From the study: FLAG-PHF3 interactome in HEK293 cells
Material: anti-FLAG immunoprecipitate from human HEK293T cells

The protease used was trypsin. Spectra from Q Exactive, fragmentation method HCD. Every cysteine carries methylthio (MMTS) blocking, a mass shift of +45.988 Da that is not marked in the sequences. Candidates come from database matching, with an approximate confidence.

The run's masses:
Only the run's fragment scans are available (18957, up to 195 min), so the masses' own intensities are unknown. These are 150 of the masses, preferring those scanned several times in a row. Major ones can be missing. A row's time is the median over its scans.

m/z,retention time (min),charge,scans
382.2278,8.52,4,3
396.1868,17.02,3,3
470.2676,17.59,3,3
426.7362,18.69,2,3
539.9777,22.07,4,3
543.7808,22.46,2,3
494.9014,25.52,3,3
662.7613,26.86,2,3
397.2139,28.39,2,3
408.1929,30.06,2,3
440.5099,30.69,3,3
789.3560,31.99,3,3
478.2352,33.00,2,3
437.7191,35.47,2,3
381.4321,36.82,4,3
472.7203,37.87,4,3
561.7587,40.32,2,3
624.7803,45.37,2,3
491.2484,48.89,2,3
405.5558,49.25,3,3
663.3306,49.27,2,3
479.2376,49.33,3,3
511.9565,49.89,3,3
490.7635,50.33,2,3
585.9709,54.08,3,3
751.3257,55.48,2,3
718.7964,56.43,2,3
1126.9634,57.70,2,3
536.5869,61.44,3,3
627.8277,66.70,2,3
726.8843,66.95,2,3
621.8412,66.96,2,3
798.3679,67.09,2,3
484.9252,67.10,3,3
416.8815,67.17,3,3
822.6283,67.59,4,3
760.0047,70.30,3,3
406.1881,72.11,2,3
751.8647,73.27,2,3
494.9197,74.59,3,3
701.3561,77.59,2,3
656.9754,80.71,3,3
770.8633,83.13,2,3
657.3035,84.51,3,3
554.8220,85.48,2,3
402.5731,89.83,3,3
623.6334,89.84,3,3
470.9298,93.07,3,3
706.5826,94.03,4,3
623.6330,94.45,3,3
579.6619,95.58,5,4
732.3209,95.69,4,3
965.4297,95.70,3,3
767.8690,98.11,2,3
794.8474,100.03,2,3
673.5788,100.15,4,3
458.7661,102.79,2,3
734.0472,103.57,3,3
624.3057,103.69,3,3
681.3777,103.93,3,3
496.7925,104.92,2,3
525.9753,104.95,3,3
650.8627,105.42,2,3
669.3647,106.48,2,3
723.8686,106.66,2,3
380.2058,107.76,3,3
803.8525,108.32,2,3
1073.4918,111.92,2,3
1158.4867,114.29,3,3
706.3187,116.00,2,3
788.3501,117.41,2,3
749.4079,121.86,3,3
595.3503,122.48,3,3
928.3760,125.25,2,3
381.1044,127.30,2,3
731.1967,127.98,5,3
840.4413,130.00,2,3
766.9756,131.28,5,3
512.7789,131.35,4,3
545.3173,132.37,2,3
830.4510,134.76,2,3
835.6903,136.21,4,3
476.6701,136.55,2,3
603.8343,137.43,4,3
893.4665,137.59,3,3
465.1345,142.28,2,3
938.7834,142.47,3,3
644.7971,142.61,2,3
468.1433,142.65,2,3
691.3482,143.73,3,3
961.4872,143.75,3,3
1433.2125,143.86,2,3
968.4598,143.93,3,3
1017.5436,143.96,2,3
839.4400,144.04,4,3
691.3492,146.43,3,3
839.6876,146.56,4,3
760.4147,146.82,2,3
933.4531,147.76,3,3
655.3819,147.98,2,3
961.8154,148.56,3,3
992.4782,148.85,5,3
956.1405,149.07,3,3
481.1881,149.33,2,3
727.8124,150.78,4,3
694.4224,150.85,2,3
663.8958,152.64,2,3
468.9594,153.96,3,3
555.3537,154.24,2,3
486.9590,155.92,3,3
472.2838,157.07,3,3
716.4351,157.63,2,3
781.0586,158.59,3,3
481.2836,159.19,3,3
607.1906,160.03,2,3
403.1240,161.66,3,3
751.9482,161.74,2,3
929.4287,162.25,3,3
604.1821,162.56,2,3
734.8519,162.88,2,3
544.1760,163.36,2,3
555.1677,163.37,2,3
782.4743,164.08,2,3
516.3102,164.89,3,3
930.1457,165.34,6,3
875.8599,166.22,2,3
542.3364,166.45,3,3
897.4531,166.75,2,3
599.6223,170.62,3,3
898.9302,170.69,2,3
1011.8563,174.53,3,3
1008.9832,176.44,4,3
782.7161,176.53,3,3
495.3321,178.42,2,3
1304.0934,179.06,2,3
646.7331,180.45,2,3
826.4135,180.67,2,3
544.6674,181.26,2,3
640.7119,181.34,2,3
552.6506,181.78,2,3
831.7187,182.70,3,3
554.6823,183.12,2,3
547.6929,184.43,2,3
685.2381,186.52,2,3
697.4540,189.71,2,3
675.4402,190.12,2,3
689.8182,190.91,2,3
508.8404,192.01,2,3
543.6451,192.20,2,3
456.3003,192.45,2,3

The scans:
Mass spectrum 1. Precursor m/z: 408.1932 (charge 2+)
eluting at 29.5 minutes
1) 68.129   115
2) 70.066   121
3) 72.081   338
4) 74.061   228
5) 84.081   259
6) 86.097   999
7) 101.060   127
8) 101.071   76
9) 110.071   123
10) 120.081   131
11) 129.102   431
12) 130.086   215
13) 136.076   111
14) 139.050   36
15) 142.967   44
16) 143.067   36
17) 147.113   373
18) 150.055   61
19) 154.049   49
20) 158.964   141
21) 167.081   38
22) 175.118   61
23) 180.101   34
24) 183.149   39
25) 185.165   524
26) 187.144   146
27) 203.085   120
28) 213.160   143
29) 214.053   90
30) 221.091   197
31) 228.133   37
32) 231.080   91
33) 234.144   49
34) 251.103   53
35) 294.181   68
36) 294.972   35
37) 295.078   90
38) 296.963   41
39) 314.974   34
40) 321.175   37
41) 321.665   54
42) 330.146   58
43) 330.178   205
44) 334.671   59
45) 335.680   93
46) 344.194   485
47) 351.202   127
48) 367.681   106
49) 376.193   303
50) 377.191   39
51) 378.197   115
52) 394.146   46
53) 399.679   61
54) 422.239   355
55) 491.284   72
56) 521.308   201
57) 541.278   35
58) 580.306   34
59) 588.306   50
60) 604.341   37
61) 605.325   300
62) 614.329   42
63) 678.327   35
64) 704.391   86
Fragment ions:
y1 +K: 147.113
y2 +F: 294.181
y3 +G: 351.202
y4 +A: 422.239
y5 +V: 521.308
y6^2 +M[Oxidation]: 334.671
b2 +M[Oxidation]M[Oxidation]: 295.078
b3 +V: 394.146
y1-H2O: 129.102
y1-NH3: 130.086
y6-CH4SO: 604.341
b2-CH4SO: 231.080
b3-CH4SO: 330.146
parent-CH4SO^2: 376.193
parent-NH3^2: 399.679
int VAG: 228.133
immonium V: 72.081
immonium K-NH3: 84.081
immonium F: 120.081
Proposed sequence: M[Oxidation]M[Oxidation]VAGFK [0.99]

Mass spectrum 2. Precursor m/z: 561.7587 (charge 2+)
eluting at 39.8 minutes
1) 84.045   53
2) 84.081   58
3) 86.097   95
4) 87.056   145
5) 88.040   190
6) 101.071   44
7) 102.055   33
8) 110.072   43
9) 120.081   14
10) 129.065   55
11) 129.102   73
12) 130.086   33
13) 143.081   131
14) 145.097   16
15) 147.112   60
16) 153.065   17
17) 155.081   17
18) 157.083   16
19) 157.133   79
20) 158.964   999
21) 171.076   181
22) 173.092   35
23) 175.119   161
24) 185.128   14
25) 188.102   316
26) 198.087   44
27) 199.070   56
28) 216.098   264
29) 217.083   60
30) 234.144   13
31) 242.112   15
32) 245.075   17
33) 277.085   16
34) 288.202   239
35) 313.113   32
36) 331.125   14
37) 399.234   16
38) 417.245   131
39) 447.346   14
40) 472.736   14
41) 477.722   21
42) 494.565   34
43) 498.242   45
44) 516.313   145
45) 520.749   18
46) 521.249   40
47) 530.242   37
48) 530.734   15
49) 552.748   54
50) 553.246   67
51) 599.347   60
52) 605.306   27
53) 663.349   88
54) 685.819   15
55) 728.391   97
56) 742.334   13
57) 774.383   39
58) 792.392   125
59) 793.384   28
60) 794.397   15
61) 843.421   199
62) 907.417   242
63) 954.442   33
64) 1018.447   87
Fragment ions:
y1 +R: 175.119
y2 +L: 288.202
y3 +E: 417.245
y4 +V: 516.313
y5 +M[Oxidation]: 663.349
y6 +E: 792.392
y7 +D: 907.417
b2 +NT: 216.098
b3 +D: 331.125
y3-H2O: 399.234
y5-CH4SO: 599.347
y6-CH4SO: 728.391
y6-H2O: 774.383
y7-CH4SO: 843.421
b2-H2O: 198.087
b2-NH3: 199.070
b3-H2O: 313.113
a1: 87.056
a2: 188.102
parent-H2O^2: 552.748
parent-NH3^2: 553.246
int TD: 217.083
int DE: 245.075
int EM[Oxidation]: 277.085
immonium E-H2O: 84.045
immonium L/I: 86.097
immonium D: 88.040
immonium E: 102.055
Proposed sequence: NTDEM[Oxidation]VELR [0.99]

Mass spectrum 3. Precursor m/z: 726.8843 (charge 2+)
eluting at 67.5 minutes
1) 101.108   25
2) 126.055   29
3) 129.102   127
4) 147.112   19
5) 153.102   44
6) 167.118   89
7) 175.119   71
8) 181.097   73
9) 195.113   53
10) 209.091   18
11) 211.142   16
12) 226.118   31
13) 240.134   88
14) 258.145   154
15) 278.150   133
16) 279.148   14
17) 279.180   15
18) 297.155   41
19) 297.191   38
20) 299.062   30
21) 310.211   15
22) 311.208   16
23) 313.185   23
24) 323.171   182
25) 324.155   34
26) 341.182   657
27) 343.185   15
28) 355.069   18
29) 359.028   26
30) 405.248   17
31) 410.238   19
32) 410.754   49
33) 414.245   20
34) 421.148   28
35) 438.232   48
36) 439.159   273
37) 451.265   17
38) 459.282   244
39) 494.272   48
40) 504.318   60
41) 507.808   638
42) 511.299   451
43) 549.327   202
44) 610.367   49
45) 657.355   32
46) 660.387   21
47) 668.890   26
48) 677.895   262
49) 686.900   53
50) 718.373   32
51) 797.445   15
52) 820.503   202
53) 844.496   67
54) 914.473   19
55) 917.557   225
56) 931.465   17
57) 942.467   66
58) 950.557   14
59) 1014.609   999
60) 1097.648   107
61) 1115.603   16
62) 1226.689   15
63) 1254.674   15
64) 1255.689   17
Fragment ions:
y1 +R: 175.119
y4 +PAA: 414.245
y5 +P: 511.299
y6 +V: 610.367
y8 +PL: 820.503
y8^2: 410.754
y9 +P: 917.557
y9^2: 459.282
y10 +P: 1014.609
y10^2: 507.808
b2 +KE: 258.145
b3 +T[Phospho]: 439.159
b8: 942.467
y5-NH3: 494.272
y11-H3PO4: 1097.648
y11-H3PO4^2: 549.327
y12-H3PO4: 1226.689
b2-H2O: 240.134
b3-H3PO4: 341.182
b3-H2O: 421.148
b4-H3PO4: 438.232
b8-H3PO4: 844.496
a1: 101.108
a8: 914.473
parent-H3PO4^2: 677.895
parent-NH3^2: 718.373
int PP-CO: 167.118
int PP: 195.113
int PL: 211.142
int PLV: 310.211
int PPPL: 405.248
int PPPLV: 504.318
Proposed sequence: KET[Phospho]PPPLVPPAAR [0.99]

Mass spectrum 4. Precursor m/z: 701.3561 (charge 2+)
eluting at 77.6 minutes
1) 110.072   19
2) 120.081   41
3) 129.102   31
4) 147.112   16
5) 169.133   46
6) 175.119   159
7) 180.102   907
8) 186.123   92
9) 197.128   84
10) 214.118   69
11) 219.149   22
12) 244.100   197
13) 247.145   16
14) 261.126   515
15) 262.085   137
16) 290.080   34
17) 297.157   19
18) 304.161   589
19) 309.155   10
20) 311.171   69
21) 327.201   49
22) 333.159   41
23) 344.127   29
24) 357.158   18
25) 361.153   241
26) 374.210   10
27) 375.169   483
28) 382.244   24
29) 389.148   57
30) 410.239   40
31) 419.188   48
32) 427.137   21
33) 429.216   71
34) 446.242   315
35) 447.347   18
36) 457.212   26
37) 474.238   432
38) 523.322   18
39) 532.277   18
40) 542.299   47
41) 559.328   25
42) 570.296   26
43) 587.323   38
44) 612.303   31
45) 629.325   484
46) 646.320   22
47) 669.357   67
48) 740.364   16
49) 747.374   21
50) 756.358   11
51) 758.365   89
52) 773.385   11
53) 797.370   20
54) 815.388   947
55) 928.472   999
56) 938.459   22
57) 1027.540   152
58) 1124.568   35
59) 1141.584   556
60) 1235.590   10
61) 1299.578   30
Fragment ions:
y1 +R: 175.119
y2 +E: 304.161
y3 +D: 419.188
y4 +I: 532.277
y5 +P: 629.325
y6 +E: 758.365
y7 +G: 815.388
y8 +I: 928.472
y9 +V: 1027.540
y10 +N: 1141.584
b2 +IM[Oxidation]: 261.126
b3 +N: 375.169
b4 +V: 474.238
b5 +I: 587.323
b7 +GE: 773.385
y5-NH3: 612.303
y7-H2O: 797.370
b2-CH4SO: 197.128
b3-CH4SO: 311.171
b3-H2O: 357.158
b4-CH4SO: 410.239
b4-NH3: 457.212
b5-CH4SO: 523.322
b5-NH3: 570.296
b7-NH3: 756.358
a4: 446.242
a5: 559.328
parent-CH4SO^2: 669.357
int NV-CO: 186.123
int NV: 214.118
int M[Oxidation]N: 262.085
int NVI: 327.201
int M[Oxidation]NV: 361.153
Proposed sequence: IM[Oxidation]NVIGEPIDER [0.99]

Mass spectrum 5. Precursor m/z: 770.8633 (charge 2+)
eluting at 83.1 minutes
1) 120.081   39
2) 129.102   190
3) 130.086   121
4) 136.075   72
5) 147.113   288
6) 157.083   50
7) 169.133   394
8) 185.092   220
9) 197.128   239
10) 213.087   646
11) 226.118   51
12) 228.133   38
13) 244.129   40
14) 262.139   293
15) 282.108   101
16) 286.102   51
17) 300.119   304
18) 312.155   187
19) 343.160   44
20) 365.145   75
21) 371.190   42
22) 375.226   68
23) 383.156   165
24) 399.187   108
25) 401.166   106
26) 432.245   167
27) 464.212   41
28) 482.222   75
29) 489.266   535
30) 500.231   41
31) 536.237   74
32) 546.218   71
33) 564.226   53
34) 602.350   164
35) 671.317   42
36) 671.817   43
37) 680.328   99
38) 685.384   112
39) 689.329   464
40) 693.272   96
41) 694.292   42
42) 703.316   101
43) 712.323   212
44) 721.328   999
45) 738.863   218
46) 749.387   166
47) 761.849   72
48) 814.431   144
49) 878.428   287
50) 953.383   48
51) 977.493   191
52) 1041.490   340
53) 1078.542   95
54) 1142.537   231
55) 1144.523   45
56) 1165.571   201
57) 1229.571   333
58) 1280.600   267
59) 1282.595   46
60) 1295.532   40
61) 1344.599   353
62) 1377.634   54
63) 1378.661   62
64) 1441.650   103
Fragment ions:
y1 +K: 147.113
y2 +D: 262.139
y3 +L: 375.226
y4 +G: 432.245
y5 +G: 489.266
y6 +I: 602.350
y7 +M[Oxidation]: 749.387
y8 +E: 878.428
y9 +Y: 1041.490
y10 +T: 1142.537
y11 +S: 1229.571
y12 +D: 1344.599
y13 +P: 1441.650
y13^2: 721.328
b2 +VP: 197.128
b3 +D: 312.155
b4 +S: 399.187
b5 +T: 500.231
y1-H2O: 129.102
y1-NH3: 130.086
y2-H2O: 244.129
y7-CH4SO: 685.384
y8-CH4SO: 814.431
y9-CH4SO: 977.493
y10-CH4SO: 1078.542
y11-CH4SO: 1165.571
y12-CH4SO: 1280.600
y13-CH4SO^2: 689.329
y13-H2O^2: 712.323
b5-H2O: 482.222
a2: 169.133
a4: 371.190
parent-CH4SO^2: 738.863
int PD-CO: 185.092
int PD: 213.087
int IGG: 228.133
int PDS-H2O: 282.108
int PDS: 300.119
int GGLD: 343.160
int PDST: 401.166
int PDSTY: 564.226
int PDSTYE: 693.272
immonium Y: 136.075
Proposed sequence: VPDSTYEM[Oxidation]IGGLDK [0.99]

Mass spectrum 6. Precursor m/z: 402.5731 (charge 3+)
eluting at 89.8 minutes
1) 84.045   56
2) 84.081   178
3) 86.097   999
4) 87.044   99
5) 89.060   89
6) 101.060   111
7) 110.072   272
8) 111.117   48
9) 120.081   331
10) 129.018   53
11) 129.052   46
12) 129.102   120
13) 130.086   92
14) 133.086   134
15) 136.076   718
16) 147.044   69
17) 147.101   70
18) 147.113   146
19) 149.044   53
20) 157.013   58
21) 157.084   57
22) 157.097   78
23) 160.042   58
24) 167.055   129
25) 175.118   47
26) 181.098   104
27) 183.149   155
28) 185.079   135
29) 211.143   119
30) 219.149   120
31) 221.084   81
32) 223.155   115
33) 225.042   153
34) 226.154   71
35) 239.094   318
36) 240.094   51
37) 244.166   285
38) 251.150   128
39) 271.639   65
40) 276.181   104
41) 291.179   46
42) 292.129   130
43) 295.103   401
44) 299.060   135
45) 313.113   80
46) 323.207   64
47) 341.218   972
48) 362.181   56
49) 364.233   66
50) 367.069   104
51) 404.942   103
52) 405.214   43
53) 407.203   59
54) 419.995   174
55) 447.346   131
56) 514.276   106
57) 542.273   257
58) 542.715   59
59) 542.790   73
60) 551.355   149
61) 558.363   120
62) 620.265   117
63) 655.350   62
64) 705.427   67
Fragment ions:
y1 +K: 147.113
y2 +P: 244.166
y3 +P: 341.218
y5 +PL: 551.355
y5^2: 276.181
b2 +YQ: 292.129
b3 +I: 405.214
b4 +H: 542.273
b4^2: 271.639
b5 +I: 655.350
y1-H2O: 129.102
y1-NH3: 130.086
y2-H2O: 226.154
y3-H2O: 323.207
a4: 514.276
int IP-CO: 183.149
int IP: 211.143
int IH-CO: 223.155
int IH: 251.150
int IHI: 364.233
immonium Q-NH3: 84.045
immonium K-NH3: 84.081
immonium L/I: 86.097
immonium H: 110.072
immonium Y: 136.076
Proposed sequence: YQIHIPLPPK [0.99]

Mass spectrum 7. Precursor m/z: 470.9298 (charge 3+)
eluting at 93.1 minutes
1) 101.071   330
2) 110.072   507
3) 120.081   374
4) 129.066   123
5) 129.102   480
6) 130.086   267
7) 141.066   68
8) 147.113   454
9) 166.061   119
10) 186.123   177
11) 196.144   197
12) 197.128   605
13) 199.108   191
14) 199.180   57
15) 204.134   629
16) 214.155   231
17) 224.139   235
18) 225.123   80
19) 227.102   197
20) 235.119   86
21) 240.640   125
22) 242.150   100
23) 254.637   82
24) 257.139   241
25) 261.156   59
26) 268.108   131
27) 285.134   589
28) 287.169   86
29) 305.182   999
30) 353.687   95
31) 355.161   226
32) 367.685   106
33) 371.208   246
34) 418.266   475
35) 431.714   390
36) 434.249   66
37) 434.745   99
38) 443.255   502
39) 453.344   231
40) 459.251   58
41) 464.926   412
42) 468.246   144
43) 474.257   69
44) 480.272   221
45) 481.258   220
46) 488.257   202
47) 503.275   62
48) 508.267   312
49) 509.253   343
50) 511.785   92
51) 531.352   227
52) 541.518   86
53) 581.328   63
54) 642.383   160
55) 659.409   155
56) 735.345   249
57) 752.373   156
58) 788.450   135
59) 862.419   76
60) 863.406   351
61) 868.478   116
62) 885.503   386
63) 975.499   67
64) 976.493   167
Fragment ions:
y1 +K: 147.113
y2 +G: 204.134
y3 +T: 305.182
y4 +I: 418.266
y5 +L: 531.352
y6 +Q: 659.409
y7 +E: 788.450
y8 +P: 885.503
y8^2: 443.255
y9^2 +H: 511.785
b2 +QL: 242.150
b6: 752.373
y1-H2O: 129.102
y1-NH3: 130.086
y2-H2O: 186.123
y3-H2O: 287.169
y6-NH3: 642.383
y8-NH3: 868.478
y8-H2O^2: 434.249
y8-NH3^2: 434.745
y9-NH3^2: 503.275
b2-H2O: 224.139
b2-NH3: 225.123
b3-H2O: 371.208
b4-H2O: 508.267
b4-NH3: 509.253
b4-H2O^2: 254.637
b6-NH3: 735.345
b6-H2O^2: 367.685
b7-H2O: 862.419
b7-NH3: 863.406
b7-H2O^2: 431.714
b8-H2O: 975.499
b8-NH3: 976.493
b8-H2O^2: 488.257
a1: 101.071
a2: 214.155
parent-H2O^3: 464.926
int PE-CO: 199.108
int PE: 227.102
int HP: 235.119
int FH-CO: 257.139
int FH: 285.134
int PEQ: 355.161
int PEQL: 468.246
int PEQLI: 581.328
immonium H: 110.072
immonium F: 120.081
Proposed sequence: QLFHPEQLITGK [0.85] or QIFHPEQLITGK [0.15]
These differ only by I and L, which have the same mass.

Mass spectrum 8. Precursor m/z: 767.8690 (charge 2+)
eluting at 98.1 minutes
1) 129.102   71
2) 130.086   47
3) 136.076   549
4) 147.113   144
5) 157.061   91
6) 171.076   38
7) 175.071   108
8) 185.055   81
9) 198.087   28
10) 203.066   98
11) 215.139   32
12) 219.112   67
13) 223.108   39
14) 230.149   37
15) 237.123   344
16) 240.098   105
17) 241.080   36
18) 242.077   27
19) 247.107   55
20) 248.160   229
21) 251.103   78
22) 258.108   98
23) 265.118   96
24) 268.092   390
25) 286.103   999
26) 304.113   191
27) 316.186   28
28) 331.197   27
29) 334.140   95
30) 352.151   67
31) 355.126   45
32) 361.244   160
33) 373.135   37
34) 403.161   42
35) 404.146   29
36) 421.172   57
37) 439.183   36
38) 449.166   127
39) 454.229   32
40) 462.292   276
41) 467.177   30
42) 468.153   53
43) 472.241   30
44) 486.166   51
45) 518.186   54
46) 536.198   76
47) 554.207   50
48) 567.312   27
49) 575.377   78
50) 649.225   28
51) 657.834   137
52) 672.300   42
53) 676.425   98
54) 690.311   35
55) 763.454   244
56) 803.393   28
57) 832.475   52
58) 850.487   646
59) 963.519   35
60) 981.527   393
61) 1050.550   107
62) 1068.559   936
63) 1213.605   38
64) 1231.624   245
Fragment ions:
y1 +K: 147.113
y2 +T: 248.160
y3 +L: 361.244
y4 +T: 462.292
y5 +L: 575.377
y6 +T: 676.425
y7 +S: 763.454
y8 +S: 850.487
y9 +M: 981.527
y10 +S: 1068.559
y11 +Y: 1231.624
b2 +DS: 203.066
b3 +T: 304.113
b4 +Y: 467.177
b5 +S: 554.207
y1-H2O: 129.102
y1-NH3: 130.086
y2-H2O: 230.149
y8-H2O: 832.475
y9-H2O: 963.519
y10-H2O: 1050.550
y11-H2O: 1213.605
y12-H2O^2: 657.834
b2-H2O: 185.055
b3-H2O: 286.103
b4-H2O: 449.166
b5-H2O: 536.198
a2: 175.071
a4: 439.183
int TL: 215.139
int YS-CO: 223.108
int TY-CO: 237.123
int TY-H2O: 247.107
int YS: 251.103
int TY: 265.118
int TLT: 316.186
int STY-H2O: 334.140
int STY: 352.151
immonium Y: 136.076
Proposed sequence: DSTYSMSSTLTLTK [0.99]

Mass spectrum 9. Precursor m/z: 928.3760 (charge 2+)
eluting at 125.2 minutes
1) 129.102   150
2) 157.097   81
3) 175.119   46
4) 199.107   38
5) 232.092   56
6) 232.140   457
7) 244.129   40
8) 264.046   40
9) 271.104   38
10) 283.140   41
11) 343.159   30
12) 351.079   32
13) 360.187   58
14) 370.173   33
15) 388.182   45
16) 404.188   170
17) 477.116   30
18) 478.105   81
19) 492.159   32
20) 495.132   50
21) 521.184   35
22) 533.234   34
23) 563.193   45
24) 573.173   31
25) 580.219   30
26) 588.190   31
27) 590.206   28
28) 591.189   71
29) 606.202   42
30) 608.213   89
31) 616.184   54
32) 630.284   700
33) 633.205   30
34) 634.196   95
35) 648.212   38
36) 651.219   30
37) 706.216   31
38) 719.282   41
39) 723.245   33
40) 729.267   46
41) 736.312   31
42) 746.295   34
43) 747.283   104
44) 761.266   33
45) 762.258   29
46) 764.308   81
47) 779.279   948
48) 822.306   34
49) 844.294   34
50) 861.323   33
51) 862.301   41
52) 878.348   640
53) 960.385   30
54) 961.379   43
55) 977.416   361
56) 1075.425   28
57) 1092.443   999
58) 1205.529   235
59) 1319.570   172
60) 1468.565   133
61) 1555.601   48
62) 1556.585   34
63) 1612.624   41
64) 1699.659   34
Fragment ions:
y1 +R: 175.119
y2 +G: 232.140
y4 +GD: 404.188
y5 +E: 533.234
y6 +P: 630.284
y7 +C: 779.279
y8 +V: 878.348
y9 +V: 977.416
y10 +D: 1092.443
y11 +I: 1205.529
y12 +N: 1319.570
y13 +C: 1468.565
y14 +S: 1555.601
y15 +G: 1612.624
y16 +S: 1699.659
b2 +GV: 157.097
b3 +S: 244.129
b5 +GS: 388.182
b7 +CN: 651.219
b8 +I: 764.308
y7-H2O: 761.266
y7-NH3: 762.258
y10-NH3: 1075.425
b4-H2O: 283.140
b5-H2O: 370.173
b7-H2O: 633.205
b7-NH3: 634.196
b8-H2O: 746.295
b8-NH3: 747.283
b9-H2O: 861.323
b9-NH3: 862.301
b10-H2O: 960.385
b10-NH3: 961.379
a2: 129.102
a5: 360.187
a8: 736.312
int SGS: 232.092
int CN: 264.046
int NID: 343.159
int SCN: 351.079
int CNID: 492.159
Proposed sequence: GVSGSCNIDVVCPEGDGR [0.99]

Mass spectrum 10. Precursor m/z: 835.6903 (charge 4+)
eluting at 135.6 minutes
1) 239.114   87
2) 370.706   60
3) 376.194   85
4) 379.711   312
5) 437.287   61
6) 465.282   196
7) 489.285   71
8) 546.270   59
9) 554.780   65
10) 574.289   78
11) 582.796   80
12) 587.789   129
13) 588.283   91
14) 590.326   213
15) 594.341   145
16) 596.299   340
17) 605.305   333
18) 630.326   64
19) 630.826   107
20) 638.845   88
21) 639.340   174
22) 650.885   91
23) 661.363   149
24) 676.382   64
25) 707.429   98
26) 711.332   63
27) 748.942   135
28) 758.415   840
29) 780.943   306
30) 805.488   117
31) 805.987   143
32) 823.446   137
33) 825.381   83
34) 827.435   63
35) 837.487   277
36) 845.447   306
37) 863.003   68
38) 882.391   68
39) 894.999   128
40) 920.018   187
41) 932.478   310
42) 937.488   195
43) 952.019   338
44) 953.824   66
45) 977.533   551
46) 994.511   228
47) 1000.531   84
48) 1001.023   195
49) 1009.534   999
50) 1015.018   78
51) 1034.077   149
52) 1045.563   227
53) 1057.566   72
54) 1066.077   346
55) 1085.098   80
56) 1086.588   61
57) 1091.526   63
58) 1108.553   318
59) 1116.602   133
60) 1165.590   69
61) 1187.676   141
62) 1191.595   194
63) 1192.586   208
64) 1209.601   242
Fragment ions:
y3 +NSR: 376.194
y5 +TL: 590.326
y6 +A: 661.363
y7 +P: 758.415
y7^2: 379.711
y8 +S: 845.447
y9 +S: 932.478
y10 +L: 1045.563
y11 +K[Methyl]: 1187.676
y11^2: 594.341
y12^2 +I: 650.885
y13^2 +L: 707.429
y14^2 +M[Oxidation]: 780.943
y15^2 +I: 837.487
y16^2 +D: 894.999
y17^2 +N: 952.019
y18^2 +D: 1009.534
y19^2 +L: 1066.077
y20^2 +T: 1116.602
b4: 465.282
b6 +PN: 676.382
b7 +F: 823.446
b8 +N: 937.488
b9 +G: 994.511
b10 +N: 1108.553
b10^2: 554.780
b11 +T: 1209.601
b11^2: 605.305
y7-H2O^2: 370.706
y8-H2O: 827.435
y14-CH4SO^2: 748.942
y15-CH4SO^2: 805.488
y16-CH4SO^2: 863.003
y17-CH4SO^2: 920.018
y18-CH4SO^2: 977.533
y18-H2O^2: 1000.531
y18-NH3^2: 1001.023
y19-CH4SO^2: 1034.077
y19-NH3^2: 1057.566
b10-NH3: 1091.526
b10-NH3^2: 546.270
b11-H2O: 1191.595
b11-NH3: 1192.586
b11-H2O^2: 596.299
b15-NH3^2: 825.381
a4: 437.287
int TH: 239.114
y15-CH4SO^2 isotope: 805.987
Proposed sequence: IITHPNFNGNTLDNDIM[Oxidation]LIK[Methyl]LSSPATLNSR [0.90]

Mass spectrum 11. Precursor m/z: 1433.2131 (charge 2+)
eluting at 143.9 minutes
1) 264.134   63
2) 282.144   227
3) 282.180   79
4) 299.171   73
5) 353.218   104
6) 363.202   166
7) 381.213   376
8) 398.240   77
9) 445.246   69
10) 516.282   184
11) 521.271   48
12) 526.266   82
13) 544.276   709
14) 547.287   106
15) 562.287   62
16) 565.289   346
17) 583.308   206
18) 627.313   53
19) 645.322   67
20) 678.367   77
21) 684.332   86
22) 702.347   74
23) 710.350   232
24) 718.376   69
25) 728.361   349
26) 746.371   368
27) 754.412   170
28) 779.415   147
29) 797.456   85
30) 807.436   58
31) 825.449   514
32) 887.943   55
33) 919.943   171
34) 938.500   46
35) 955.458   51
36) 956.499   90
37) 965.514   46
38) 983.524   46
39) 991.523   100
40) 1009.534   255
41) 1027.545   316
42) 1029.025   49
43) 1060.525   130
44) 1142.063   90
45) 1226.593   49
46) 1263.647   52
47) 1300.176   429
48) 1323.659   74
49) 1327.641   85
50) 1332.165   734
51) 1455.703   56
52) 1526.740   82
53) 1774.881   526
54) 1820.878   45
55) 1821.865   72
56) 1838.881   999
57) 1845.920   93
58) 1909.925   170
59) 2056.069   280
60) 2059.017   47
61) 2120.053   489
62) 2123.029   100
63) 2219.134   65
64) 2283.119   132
Fragment ions:
y5: 565.289
y6 +L: 678.367
y7 +T: 779.415
y11: 1226.593
y12 +T: 1327.641
y13 +Q: 1455.703
y14 +A: 1526.740
y18: 1838.881
y18^2: 919.943
y19 +A: 1909.925
y19^2: 955.458
y21 +PL: 2120.053
y21^2: 1060.525
y22 +Y: 2283.119
y22^2: 1142.063
y26^2: 1332.165
b6: 583.308
b7 +Y: 746.371
b10 +PLA: 1027.545
y12-CH4SO: 1263.647
y18-CH4SO: 1774.881
y18-H2O: 1820.878
y18-NH3: 1821.865
y18-CH4SO^2: 887.943
y19-CH4SO: 1845.920
y26-NH3^2: 1323.659
b3-H2O: 282.144
b7-H2O: 728.361
b9-H2O: 938.500
b10-H2O: 1009.534
a7: 718.376
int PLA: 282.180
int PPSV: 381.213
int YPLA: 445.246
int PPSVY: 544.276
Proposed sequence: TTPPSVYPLAPGSAAQTNSM[Oxidation]VTLGCLVK [0.90]

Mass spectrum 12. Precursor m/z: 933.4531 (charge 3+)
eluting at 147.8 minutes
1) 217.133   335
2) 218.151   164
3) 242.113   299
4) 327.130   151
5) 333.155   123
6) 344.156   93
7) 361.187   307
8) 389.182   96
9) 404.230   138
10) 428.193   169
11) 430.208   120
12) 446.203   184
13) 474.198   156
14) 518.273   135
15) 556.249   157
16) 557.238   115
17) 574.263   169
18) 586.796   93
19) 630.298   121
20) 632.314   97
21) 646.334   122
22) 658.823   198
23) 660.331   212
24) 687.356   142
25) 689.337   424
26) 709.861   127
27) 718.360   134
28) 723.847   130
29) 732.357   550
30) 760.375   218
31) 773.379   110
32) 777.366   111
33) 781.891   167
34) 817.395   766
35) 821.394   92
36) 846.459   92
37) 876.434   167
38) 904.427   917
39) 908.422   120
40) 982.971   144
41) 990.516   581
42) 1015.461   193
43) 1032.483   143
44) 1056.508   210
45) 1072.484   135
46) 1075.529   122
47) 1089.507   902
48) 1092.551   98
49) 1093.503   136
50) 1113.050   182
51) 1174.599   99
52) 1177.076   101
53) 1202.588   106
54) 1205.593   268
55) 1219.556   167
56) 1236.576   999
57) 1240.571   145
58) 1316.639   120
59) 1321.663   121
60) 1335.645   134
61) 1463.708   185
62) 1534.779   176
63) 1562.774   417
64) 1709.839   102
Fragment ions:
y2 +AK: 218.151
y3 +W: 404.230
y4 +N: 518.273
y5 +N: 632.314
y6 +G: 689.337
y7 +A: 760.375
y8 +G: 817.395
y9 +S: 904.427
y10 +Q: 1032.483
y11 +G: 1089.507
y12 +F: 1236.576
y13 +V: 1335.645
y18^2: 982.971
y19^2 +F: 1056.508
y20^2 +I: 1113.050
y21^2 +Q: 1177.076
y22^2 +G: 1205.593
b3 +SGP: 242.113
b4 +F: 389.182
b5 +G: 446.203
b6 +Q: 574.263
b9 +IFR: 990.516
b11 +PD: 1202.588
b12 +N: 1316.639
b12^2: 658.823
b13 +F: 1463.708
b13^2: 732.357
b14 +V: 1562.774
b14^2: 781.891
b15 +F: 1709.839
y10-NH3: 1015.461
y11-NH3: 1072.484
y12-NH3: 1219.556
b5-H2O: 428.193
b6-H2O: 556.249
b6-NH3: 557.238
b13-NH3^2: 723.847
b14-NH3^2: 773.379
a4: 361.187
a11: 1174.599
a14: 1534.779
int PDN: 327.130
int FGQ: 333.155
int QSGA: 344.156
int PFGQ: 430.208
int PDNF: 474.198
Proposed sequence: SGPFGQIFRPDNFVFGQSGAGNNWAK [0.99]

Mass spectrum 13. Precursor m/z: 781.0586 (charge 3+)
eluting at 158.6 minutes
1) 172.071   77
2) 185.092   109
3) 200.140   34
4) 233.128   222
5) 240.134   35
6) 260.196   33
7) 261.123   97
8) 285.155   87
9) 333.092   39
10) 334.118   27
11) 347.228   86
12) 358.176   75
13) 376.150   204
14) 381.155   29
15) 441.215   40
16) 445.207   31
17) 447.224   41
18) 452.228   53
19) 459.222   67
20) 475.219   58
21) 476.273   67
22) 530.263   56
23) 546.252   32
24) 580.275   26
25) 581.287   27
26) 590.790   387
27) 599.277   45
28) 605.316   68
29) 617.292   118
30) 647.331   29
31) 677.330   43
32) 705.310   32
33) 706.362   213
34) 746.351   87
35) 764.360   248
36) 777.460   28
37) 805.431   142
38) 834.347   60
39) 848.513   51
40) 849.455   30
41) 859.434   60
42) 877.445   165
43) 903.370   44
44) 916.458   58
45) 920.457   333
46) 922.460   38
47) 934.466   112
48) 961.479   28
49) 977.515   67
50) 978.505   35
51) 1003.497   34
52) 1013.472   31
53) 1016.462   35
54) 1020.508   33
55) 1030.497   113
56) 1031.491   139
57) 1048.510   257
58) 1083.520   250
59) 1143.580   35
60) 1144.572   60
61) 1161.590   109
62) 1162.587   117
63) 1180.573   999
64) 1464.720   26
Fragment ions:
y2 +IK: 260.196
y3 +S: 347.228
y4 +E: 476.273
y5 +E: 605.316
y6 +T: 706.362
y7 +V: 805.431
y8 +D: 920.457
y9 +Y: 1083.520
y10 +P: 1180.573
y10^2: 590.790
y11^2 +L: 647.331
y13 +GN: 1464.720
b2 +SP: 185.092
b4 +PY: 445.207
b5 +T: 546.252
b6 +A: 617.292
b7 +F: 764.360
b8 +L: 877.445
b9 +G: 934.466
b10 +N: 1048.510
b11 +L: 1161.590
b6-H2O: 599.277
b7-H2O: 746.351
b8-H2O: 859.434
b9-H2O: 916.458
b10-NH3: 1031.491
b11-H2O: 1143.580
b11-NH3: 1144.572
a8: 849.455
a10: 1020.508
int GN: 172.071
int PY-CO: 233.128
int PY: 261.123
int LGN: 285.155
int PPY: 358.176
int PYD: 376.150
int PPYT: 459.222
int PYDV: 475.219
int PPYTA: 530.263
int PYTAF: 580.275
int PPYTAF: 677.330
int PYDVTE: 705.310
b11 isotope: 1162.587
Proposed sequence: SPPYTAFLGNLPYDVTEESIK [0.99]

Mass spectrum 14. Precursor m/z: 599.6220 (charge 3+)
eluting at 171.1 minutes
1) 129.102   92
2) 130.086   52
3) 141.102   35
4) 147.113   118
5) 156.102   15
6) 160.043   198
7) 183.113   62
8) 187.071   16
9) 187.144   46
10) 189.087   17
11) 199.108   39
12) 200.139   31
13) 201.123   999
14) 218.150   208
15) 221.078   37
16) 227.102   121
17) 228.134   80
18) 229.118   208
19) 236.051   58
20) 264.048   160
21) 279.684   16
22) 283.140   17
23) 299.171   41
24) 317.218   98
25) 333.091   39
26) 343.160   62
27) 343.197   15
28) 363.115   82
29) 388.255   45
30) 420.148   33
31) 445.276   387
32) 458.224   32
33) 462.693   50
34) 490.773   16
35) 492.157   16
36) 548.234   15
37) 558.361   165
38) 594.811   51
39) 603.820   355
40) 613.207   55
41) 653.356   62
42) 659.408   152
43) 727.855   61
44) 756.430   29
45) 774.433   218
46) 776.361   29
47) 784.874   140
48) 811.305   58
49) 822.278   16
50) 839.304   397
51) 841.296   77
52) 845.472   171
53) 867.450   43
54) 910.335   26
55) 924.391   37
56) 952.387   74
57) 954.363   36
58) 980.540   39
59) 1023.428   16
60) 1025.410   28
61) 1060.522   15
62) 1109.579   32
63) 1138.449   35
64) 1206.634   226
Fragment ions:
y1 +K: 147.113
y2 +A: 218.150
y3 +V: 317.218
y4 +A: 388.255
y5 +G: 445.276
y6 +L: 558.361
y6^2: 279.684
y7 +T: 659.408
y8 +D: 774.433
y9 +A: 845.472
y11 +E[Cation:Na]I: 1109.579
y12 +P: 1206.634
y12^2: 603.820
y13^2 +V: 653.356
y14^2 +C: 727.855
y15^2 +N: 784.874
b2 +DL: 229.118
b3 +N: 343.160
b4 +C: 492.157
b7 +VPE[Cation:Na]: 839.304
b8 +I: 952.387
b9 +A: 1023.428
b10 +D: 1138.449
y1-H2O: 129.102
y1-NH3: 130.086
y2-H2O: 200.139
y8-H2O: 756.430
y12-H2O^2: 594.811
y15-NH3^2: 776.361
b7-NH3: 822.278
a2: 201.123
a7: 811.305
a8: 924.391
int AD: 187.071
int LN: 228.134
int NC-CO: 236.051
int NC: 264.048
int GAVA: 299.171
int TLGA: 343.197
int NCV: 363.115
int PE[Cation:Na]IAD: 548.234
Proposed sequence: DLNCVPEIADTLGAVAK plus a sodium ion in place of a proton (+21.982 Da), site not determined [0.90]

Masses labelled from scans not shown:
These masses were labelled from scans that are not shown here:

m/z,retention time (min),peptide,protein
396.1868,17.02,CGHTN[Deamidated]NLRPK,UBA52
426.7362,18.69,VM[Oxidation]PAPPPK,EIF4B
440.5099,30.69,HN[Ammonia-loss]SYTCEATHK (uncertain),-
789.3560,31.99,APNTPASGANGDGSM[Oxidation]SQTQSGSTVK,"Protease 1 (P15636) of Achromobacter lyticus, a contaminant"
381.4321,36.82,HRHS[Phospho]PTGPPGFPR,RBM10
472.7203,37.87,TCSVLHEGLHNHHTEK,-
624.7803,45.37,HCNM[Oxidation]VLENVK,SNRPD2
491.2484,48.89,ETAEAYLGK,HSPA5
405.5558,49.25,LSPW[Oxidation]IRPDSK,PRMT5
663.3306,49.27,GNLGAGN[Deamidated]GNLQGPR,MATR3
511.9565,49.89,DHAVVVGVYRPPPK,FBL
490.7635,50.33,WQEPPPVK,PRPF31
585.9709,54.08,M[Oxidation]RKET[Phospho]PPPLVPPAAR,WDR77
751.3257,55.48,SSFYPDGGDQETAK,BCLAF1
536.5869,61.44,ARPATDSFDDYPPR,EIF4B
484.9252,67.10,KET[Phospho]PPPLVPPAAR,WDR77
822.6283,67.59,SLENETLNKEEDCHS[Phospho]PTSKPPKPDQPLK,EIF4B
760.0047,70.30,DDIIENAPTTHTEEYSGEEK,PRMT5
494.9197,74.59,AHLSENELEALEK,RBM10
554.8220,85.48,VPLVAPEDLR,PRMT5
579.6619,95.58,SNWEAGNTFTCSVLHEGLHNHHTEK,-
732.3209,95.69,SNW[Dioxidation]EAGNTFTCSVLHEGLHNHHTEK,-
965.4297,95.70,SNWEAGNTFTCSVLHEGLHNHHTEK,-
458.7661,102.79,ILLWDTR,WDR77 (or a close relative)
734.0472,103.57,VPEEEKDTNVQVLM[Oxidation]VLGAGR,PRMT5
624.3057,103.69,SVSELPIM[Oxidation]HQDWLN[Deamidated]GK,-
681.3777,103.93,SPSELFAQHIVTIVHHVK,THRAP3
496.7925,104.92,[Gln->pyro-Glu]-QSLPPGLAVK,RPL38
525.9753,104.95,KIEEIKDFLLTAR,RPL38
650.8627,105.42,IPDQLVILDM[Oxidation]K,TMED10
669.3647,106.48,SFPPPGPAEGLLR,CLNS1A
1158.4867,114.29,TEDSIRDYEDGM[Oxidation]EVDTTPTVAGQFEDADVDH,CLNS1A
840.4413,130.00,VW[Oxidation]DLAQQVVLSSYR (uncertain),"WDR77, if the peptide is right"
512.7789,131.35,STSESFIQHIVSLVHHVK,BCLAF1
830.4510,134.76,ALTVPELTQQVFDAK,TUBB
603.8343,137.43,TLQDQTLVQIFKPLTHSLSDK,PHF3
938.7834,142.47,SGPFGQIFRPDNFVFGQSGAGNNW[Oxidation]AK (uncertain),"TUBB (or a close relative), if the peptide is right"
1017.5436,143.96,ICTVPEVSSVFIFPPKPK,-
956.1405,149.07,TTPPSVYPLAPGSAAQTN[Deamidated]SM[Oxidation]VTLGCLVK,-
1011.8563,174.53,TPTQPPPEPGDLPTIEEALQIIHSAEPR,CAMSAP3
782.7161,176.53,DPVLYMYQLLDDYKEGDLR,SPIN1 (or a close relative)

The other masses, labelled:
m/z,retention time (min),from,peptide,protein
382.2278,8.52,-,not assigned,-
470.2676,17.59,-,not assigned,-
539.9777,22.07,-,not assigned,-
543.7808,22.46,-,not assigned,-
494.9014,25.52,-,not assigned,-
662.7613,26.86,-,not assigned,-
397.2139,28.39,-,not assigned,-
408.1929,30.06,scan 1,M[Oxidation]M[Oxidation]VAGFK,HNRNPU
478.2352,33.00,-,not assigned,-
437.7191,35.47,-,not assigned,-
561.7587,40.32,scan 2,NTDEM[Oxidation]VELR,HNRNPK
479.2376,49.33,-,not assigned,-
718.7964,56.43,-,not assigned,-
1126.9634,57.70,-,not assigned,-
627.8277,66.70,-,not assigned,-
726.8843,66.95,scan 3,KET[Phospho]PPPLVPPAAR,WDR77
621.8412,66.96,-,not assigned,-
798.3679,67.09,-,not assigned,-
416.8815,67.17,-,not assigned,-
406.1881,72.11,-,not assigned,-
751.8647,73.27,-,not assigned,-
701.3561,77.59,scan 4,IM[Oxidation]NVIGEPIDER,ATP5F1B
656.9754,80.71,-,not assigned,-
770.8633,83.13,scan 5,VPDSTYEM[Oxidation]IGGLDK,PSMC5
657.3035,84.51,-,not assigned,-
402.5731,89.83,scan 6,YQIHIPLPPK,PSMC2
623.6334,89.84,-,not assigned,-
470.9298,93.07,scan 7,QLFHPEQLITGK,TUBA1B (or a close relative)
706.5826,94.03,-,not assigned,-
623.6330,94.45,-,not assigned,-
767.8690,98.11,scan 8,DSTYSMSSTLTLTK,-
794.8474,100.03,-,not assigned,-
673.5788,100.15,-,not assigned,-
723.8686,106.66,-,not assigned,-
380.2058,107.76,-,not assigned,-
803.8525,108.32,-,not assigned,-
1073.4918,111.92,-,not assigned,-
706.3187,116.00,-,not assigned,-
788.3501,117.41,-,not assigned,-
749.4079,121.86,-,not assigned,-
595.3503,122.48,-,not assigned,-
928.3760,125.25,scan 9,GVSGSCNIDVVCPEGDGR,"Protease 1 (P15636) of Achromobacter lyticus, a contaminant"
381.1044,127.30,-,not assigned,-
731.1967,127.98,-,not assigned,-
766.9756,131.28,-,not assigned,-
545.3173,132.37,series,"probably a PEG-type polymer or detergent, in a series 44.026 Da apart in neutral mass",-
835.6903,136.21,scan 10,IITHPNFNGNTLDNDIM[Oxidation]LIK[Methyl]LSSPATLNSR,"Trypsin (P00761) of Sus scrofa, a contaminant"
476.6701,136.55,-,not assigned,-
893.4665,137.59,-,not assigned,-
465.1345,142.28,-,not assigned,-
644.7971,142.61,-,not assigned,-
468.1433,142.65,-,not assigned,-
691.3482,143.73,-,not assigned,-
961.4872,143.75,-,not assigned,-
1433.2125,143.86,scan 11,TTPPSVYPLAPGSAAQTNSM[Oxidation]VTLGCLVK,-
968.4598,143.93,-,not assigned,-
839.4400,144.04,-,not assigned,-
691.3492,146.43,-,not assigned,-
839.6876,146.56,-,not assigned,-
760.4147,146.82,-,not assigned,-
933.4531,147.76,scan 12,SGPFGQIFRPDNFVFGQSGAGNNWAK,TUBB (or a close relative)
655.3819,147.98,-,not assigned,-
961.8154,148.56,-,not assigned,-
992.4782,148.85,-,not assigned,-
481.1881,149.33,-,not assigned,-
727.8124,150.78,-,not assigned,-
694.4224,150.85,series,"probably a PEG-type polymer or detergent, in a series 44.026 Da apart in neutral mass",-
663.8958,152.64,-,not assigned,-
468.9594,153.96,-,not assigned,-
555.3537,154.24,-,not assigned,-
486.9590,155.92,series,"probably a PEG-type polymer or detergent, in a series 44.026 Da apart in neutral mass",-
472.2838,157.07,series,"probably a PEG-type polymer or detergent, in a series 44.026 Da apart in neutral mass",-
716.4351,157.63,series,"probably a PEG-type polymer or detergent, in a series 44.026 Da apart in neutral mass",-
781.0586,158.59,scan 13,SPPYTAFLGNLPYDVTEESIK,EIF4B
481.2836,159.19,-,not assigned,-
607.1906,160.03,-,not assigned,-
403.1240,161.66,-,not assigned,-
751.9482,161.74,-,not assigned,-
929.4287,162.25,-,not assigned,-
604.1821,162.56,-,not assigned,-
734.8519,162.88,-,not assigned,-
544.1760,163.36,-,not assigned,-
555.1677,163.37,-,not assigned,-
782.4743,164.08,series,"probably a PEG-type polymer or detergent, in a series 44.026 Da apart in neutral mass",-
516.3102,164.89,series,"probably a PEG-type polymer or detergent, in a series 44.026 Da apart in neutral mass",-
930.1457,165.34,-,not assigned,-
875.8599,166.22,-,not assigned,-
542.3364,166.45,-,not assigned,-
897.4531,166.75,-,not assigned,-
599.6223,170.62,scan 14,DLNCVPEIADTLGAVAK with a sodium ion in place of a proton (+21.982 Da) (unlocalised),PRMT5
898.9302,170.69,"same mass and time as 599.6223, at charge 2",DLNCVPEIADTLGAVAK + a sodium ion in place of a proton (+21.982 Da) (site open),PRMT5
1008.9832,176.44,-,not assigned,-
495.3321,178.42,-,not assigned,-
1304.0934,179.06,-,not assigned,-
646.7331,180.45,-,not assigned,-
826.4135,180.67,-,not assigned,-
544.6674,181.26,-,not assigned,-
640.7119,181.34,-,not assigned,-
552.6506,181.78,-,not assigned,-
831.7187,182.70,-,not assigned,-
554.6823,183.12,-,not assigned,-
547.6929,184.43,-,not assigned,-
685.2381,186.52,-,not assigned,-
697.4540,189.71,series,"probably a PEG-type polymer or detergent, in a series 44.026 Da apart in neutral mass",-
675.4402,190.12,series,"probably a PEG-type polymer or detergent, in a series 44.026 Da apart in neutral mass",-
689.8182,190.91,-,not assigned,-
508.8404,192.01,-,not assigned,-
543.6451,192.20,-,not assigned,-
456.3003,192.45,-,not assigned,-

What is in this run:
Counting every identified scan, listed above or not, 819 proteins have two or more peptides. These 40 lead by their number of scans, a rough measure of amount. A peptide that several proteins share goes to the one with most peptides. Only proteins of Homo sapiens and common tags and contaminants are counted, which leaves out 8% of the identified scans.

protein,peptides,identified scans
"Protein arginine N-methyltransferase 5 (PRMT5, O14744)",52,227
"PHD finger protein 3 (PHF3, Q92576)",96,209
"Protease 1 (P15636, Achromobacter lyticus), a common contaminant",38,192
"RNA-binding protein 10 (RBM10, P98175)",49,157
"Methylosome protein WDR77 (WDR77, Q9BQA1)",22,135
"Tubulin beta chain (TUBB, P07437)",31,120
"Filamin-A (FLNA, P21333)",80,98
"Eukaryotic translation initiation factor 4B (EIF4B, P23588)",25,90
"Trypsin (P00761, Sus scrofa), a common contaminant",18,85
"Thyroid hormone receptor-associated protein 3 (THRAP3, Q9Y2W1)",36,77
"Serine/threonine-protein kinase 38 (STK38, Q15208)",21,75
"Heat shock cognate 71 kDa protein (HSPA8, P11142)",29,73
"General transcription factor II-I (GTF2I, P78347)",39,68
"Bcl-2-associated transcription factor 1 (BCLAF1, Q9NYF8)",32,68
"Kinesin-like protein KIF11 (KIF11, P52732)",44,62
"Importin-8 (IPO8, O15397)",28,61
"THO complex subunit 4 (ALYREF, Q86V81)",11,59
"OTU domain-containing protein 4 (OTUD4, Q01804)",35,58
"Tubulin alpha-1B chain (TUBA1B, P68363) (or a close relative)",22,58
"U4/U6 small nuclear ribonucleoprotein Prp31 (PRPF31, Q8WWY3)",20,55
"Elongation factor 1-alpha 1 (EEF1A1, P68104) (or a close relative)",21,49
"Heat shock 70 kDa protein 1A (HSPA1A, P0DMV8)",23,48
"Rho-associated protein kinase 1 (ROCK1, Q13464)",42,46
"Spindlin-1 (SPIN1, Q9Y657)",20,44
"T-complex protein 1 subunit epsilon (CCT5, P48643)",23,40
"Calnexin (CANX, P27824)",21,40
"Spindlin interactor and repressor of chromatin-binding protein (SPINDOC, Q9BUA3)",18,40
"Large ribosomal subunit protein eL38 (RPL38, P63173)",7,40
"Splicing factor 3B subunit 2 (SF3B2, Q13435)",27,39
"ATP synthase F(1) complex subunit beta, mitochondrial (ATP5F1B, P06576)",22,39
"Calmodulin-regulated spectrin-associated protein 3 (CAMSAP3, Q9P1Y5)",30,38
"ATP synthase F(1) complex subunit alpha, mitochondrial (ATP5F1A, P25705)",20,38
"Protein LSM14 homolog A (LSM14A, Q8ND56)",16,38
"60 kDa heat shock protein, mitochondrial (HSPD1, P10809)",24,37
"Polymerase delta-interacting protein 3 (POLDIP3, Q9BY77)",22,37
"Tyrosine-protein kinase JAK1 (JAK1, P23458)",32,36
"DNA-dependent protein kinase catalytic subunit (PRKDC, P78527)",32,36
"Splicing factor 3B subunit 1 (SF3B1, O75533)",25,36
"Methylosome subunit pICln (CLNS1A, P54105)",10,35
"U5 small nuclear ribonucleoprotein 200 kDa helicase (SNRNP200, O75643)",32,34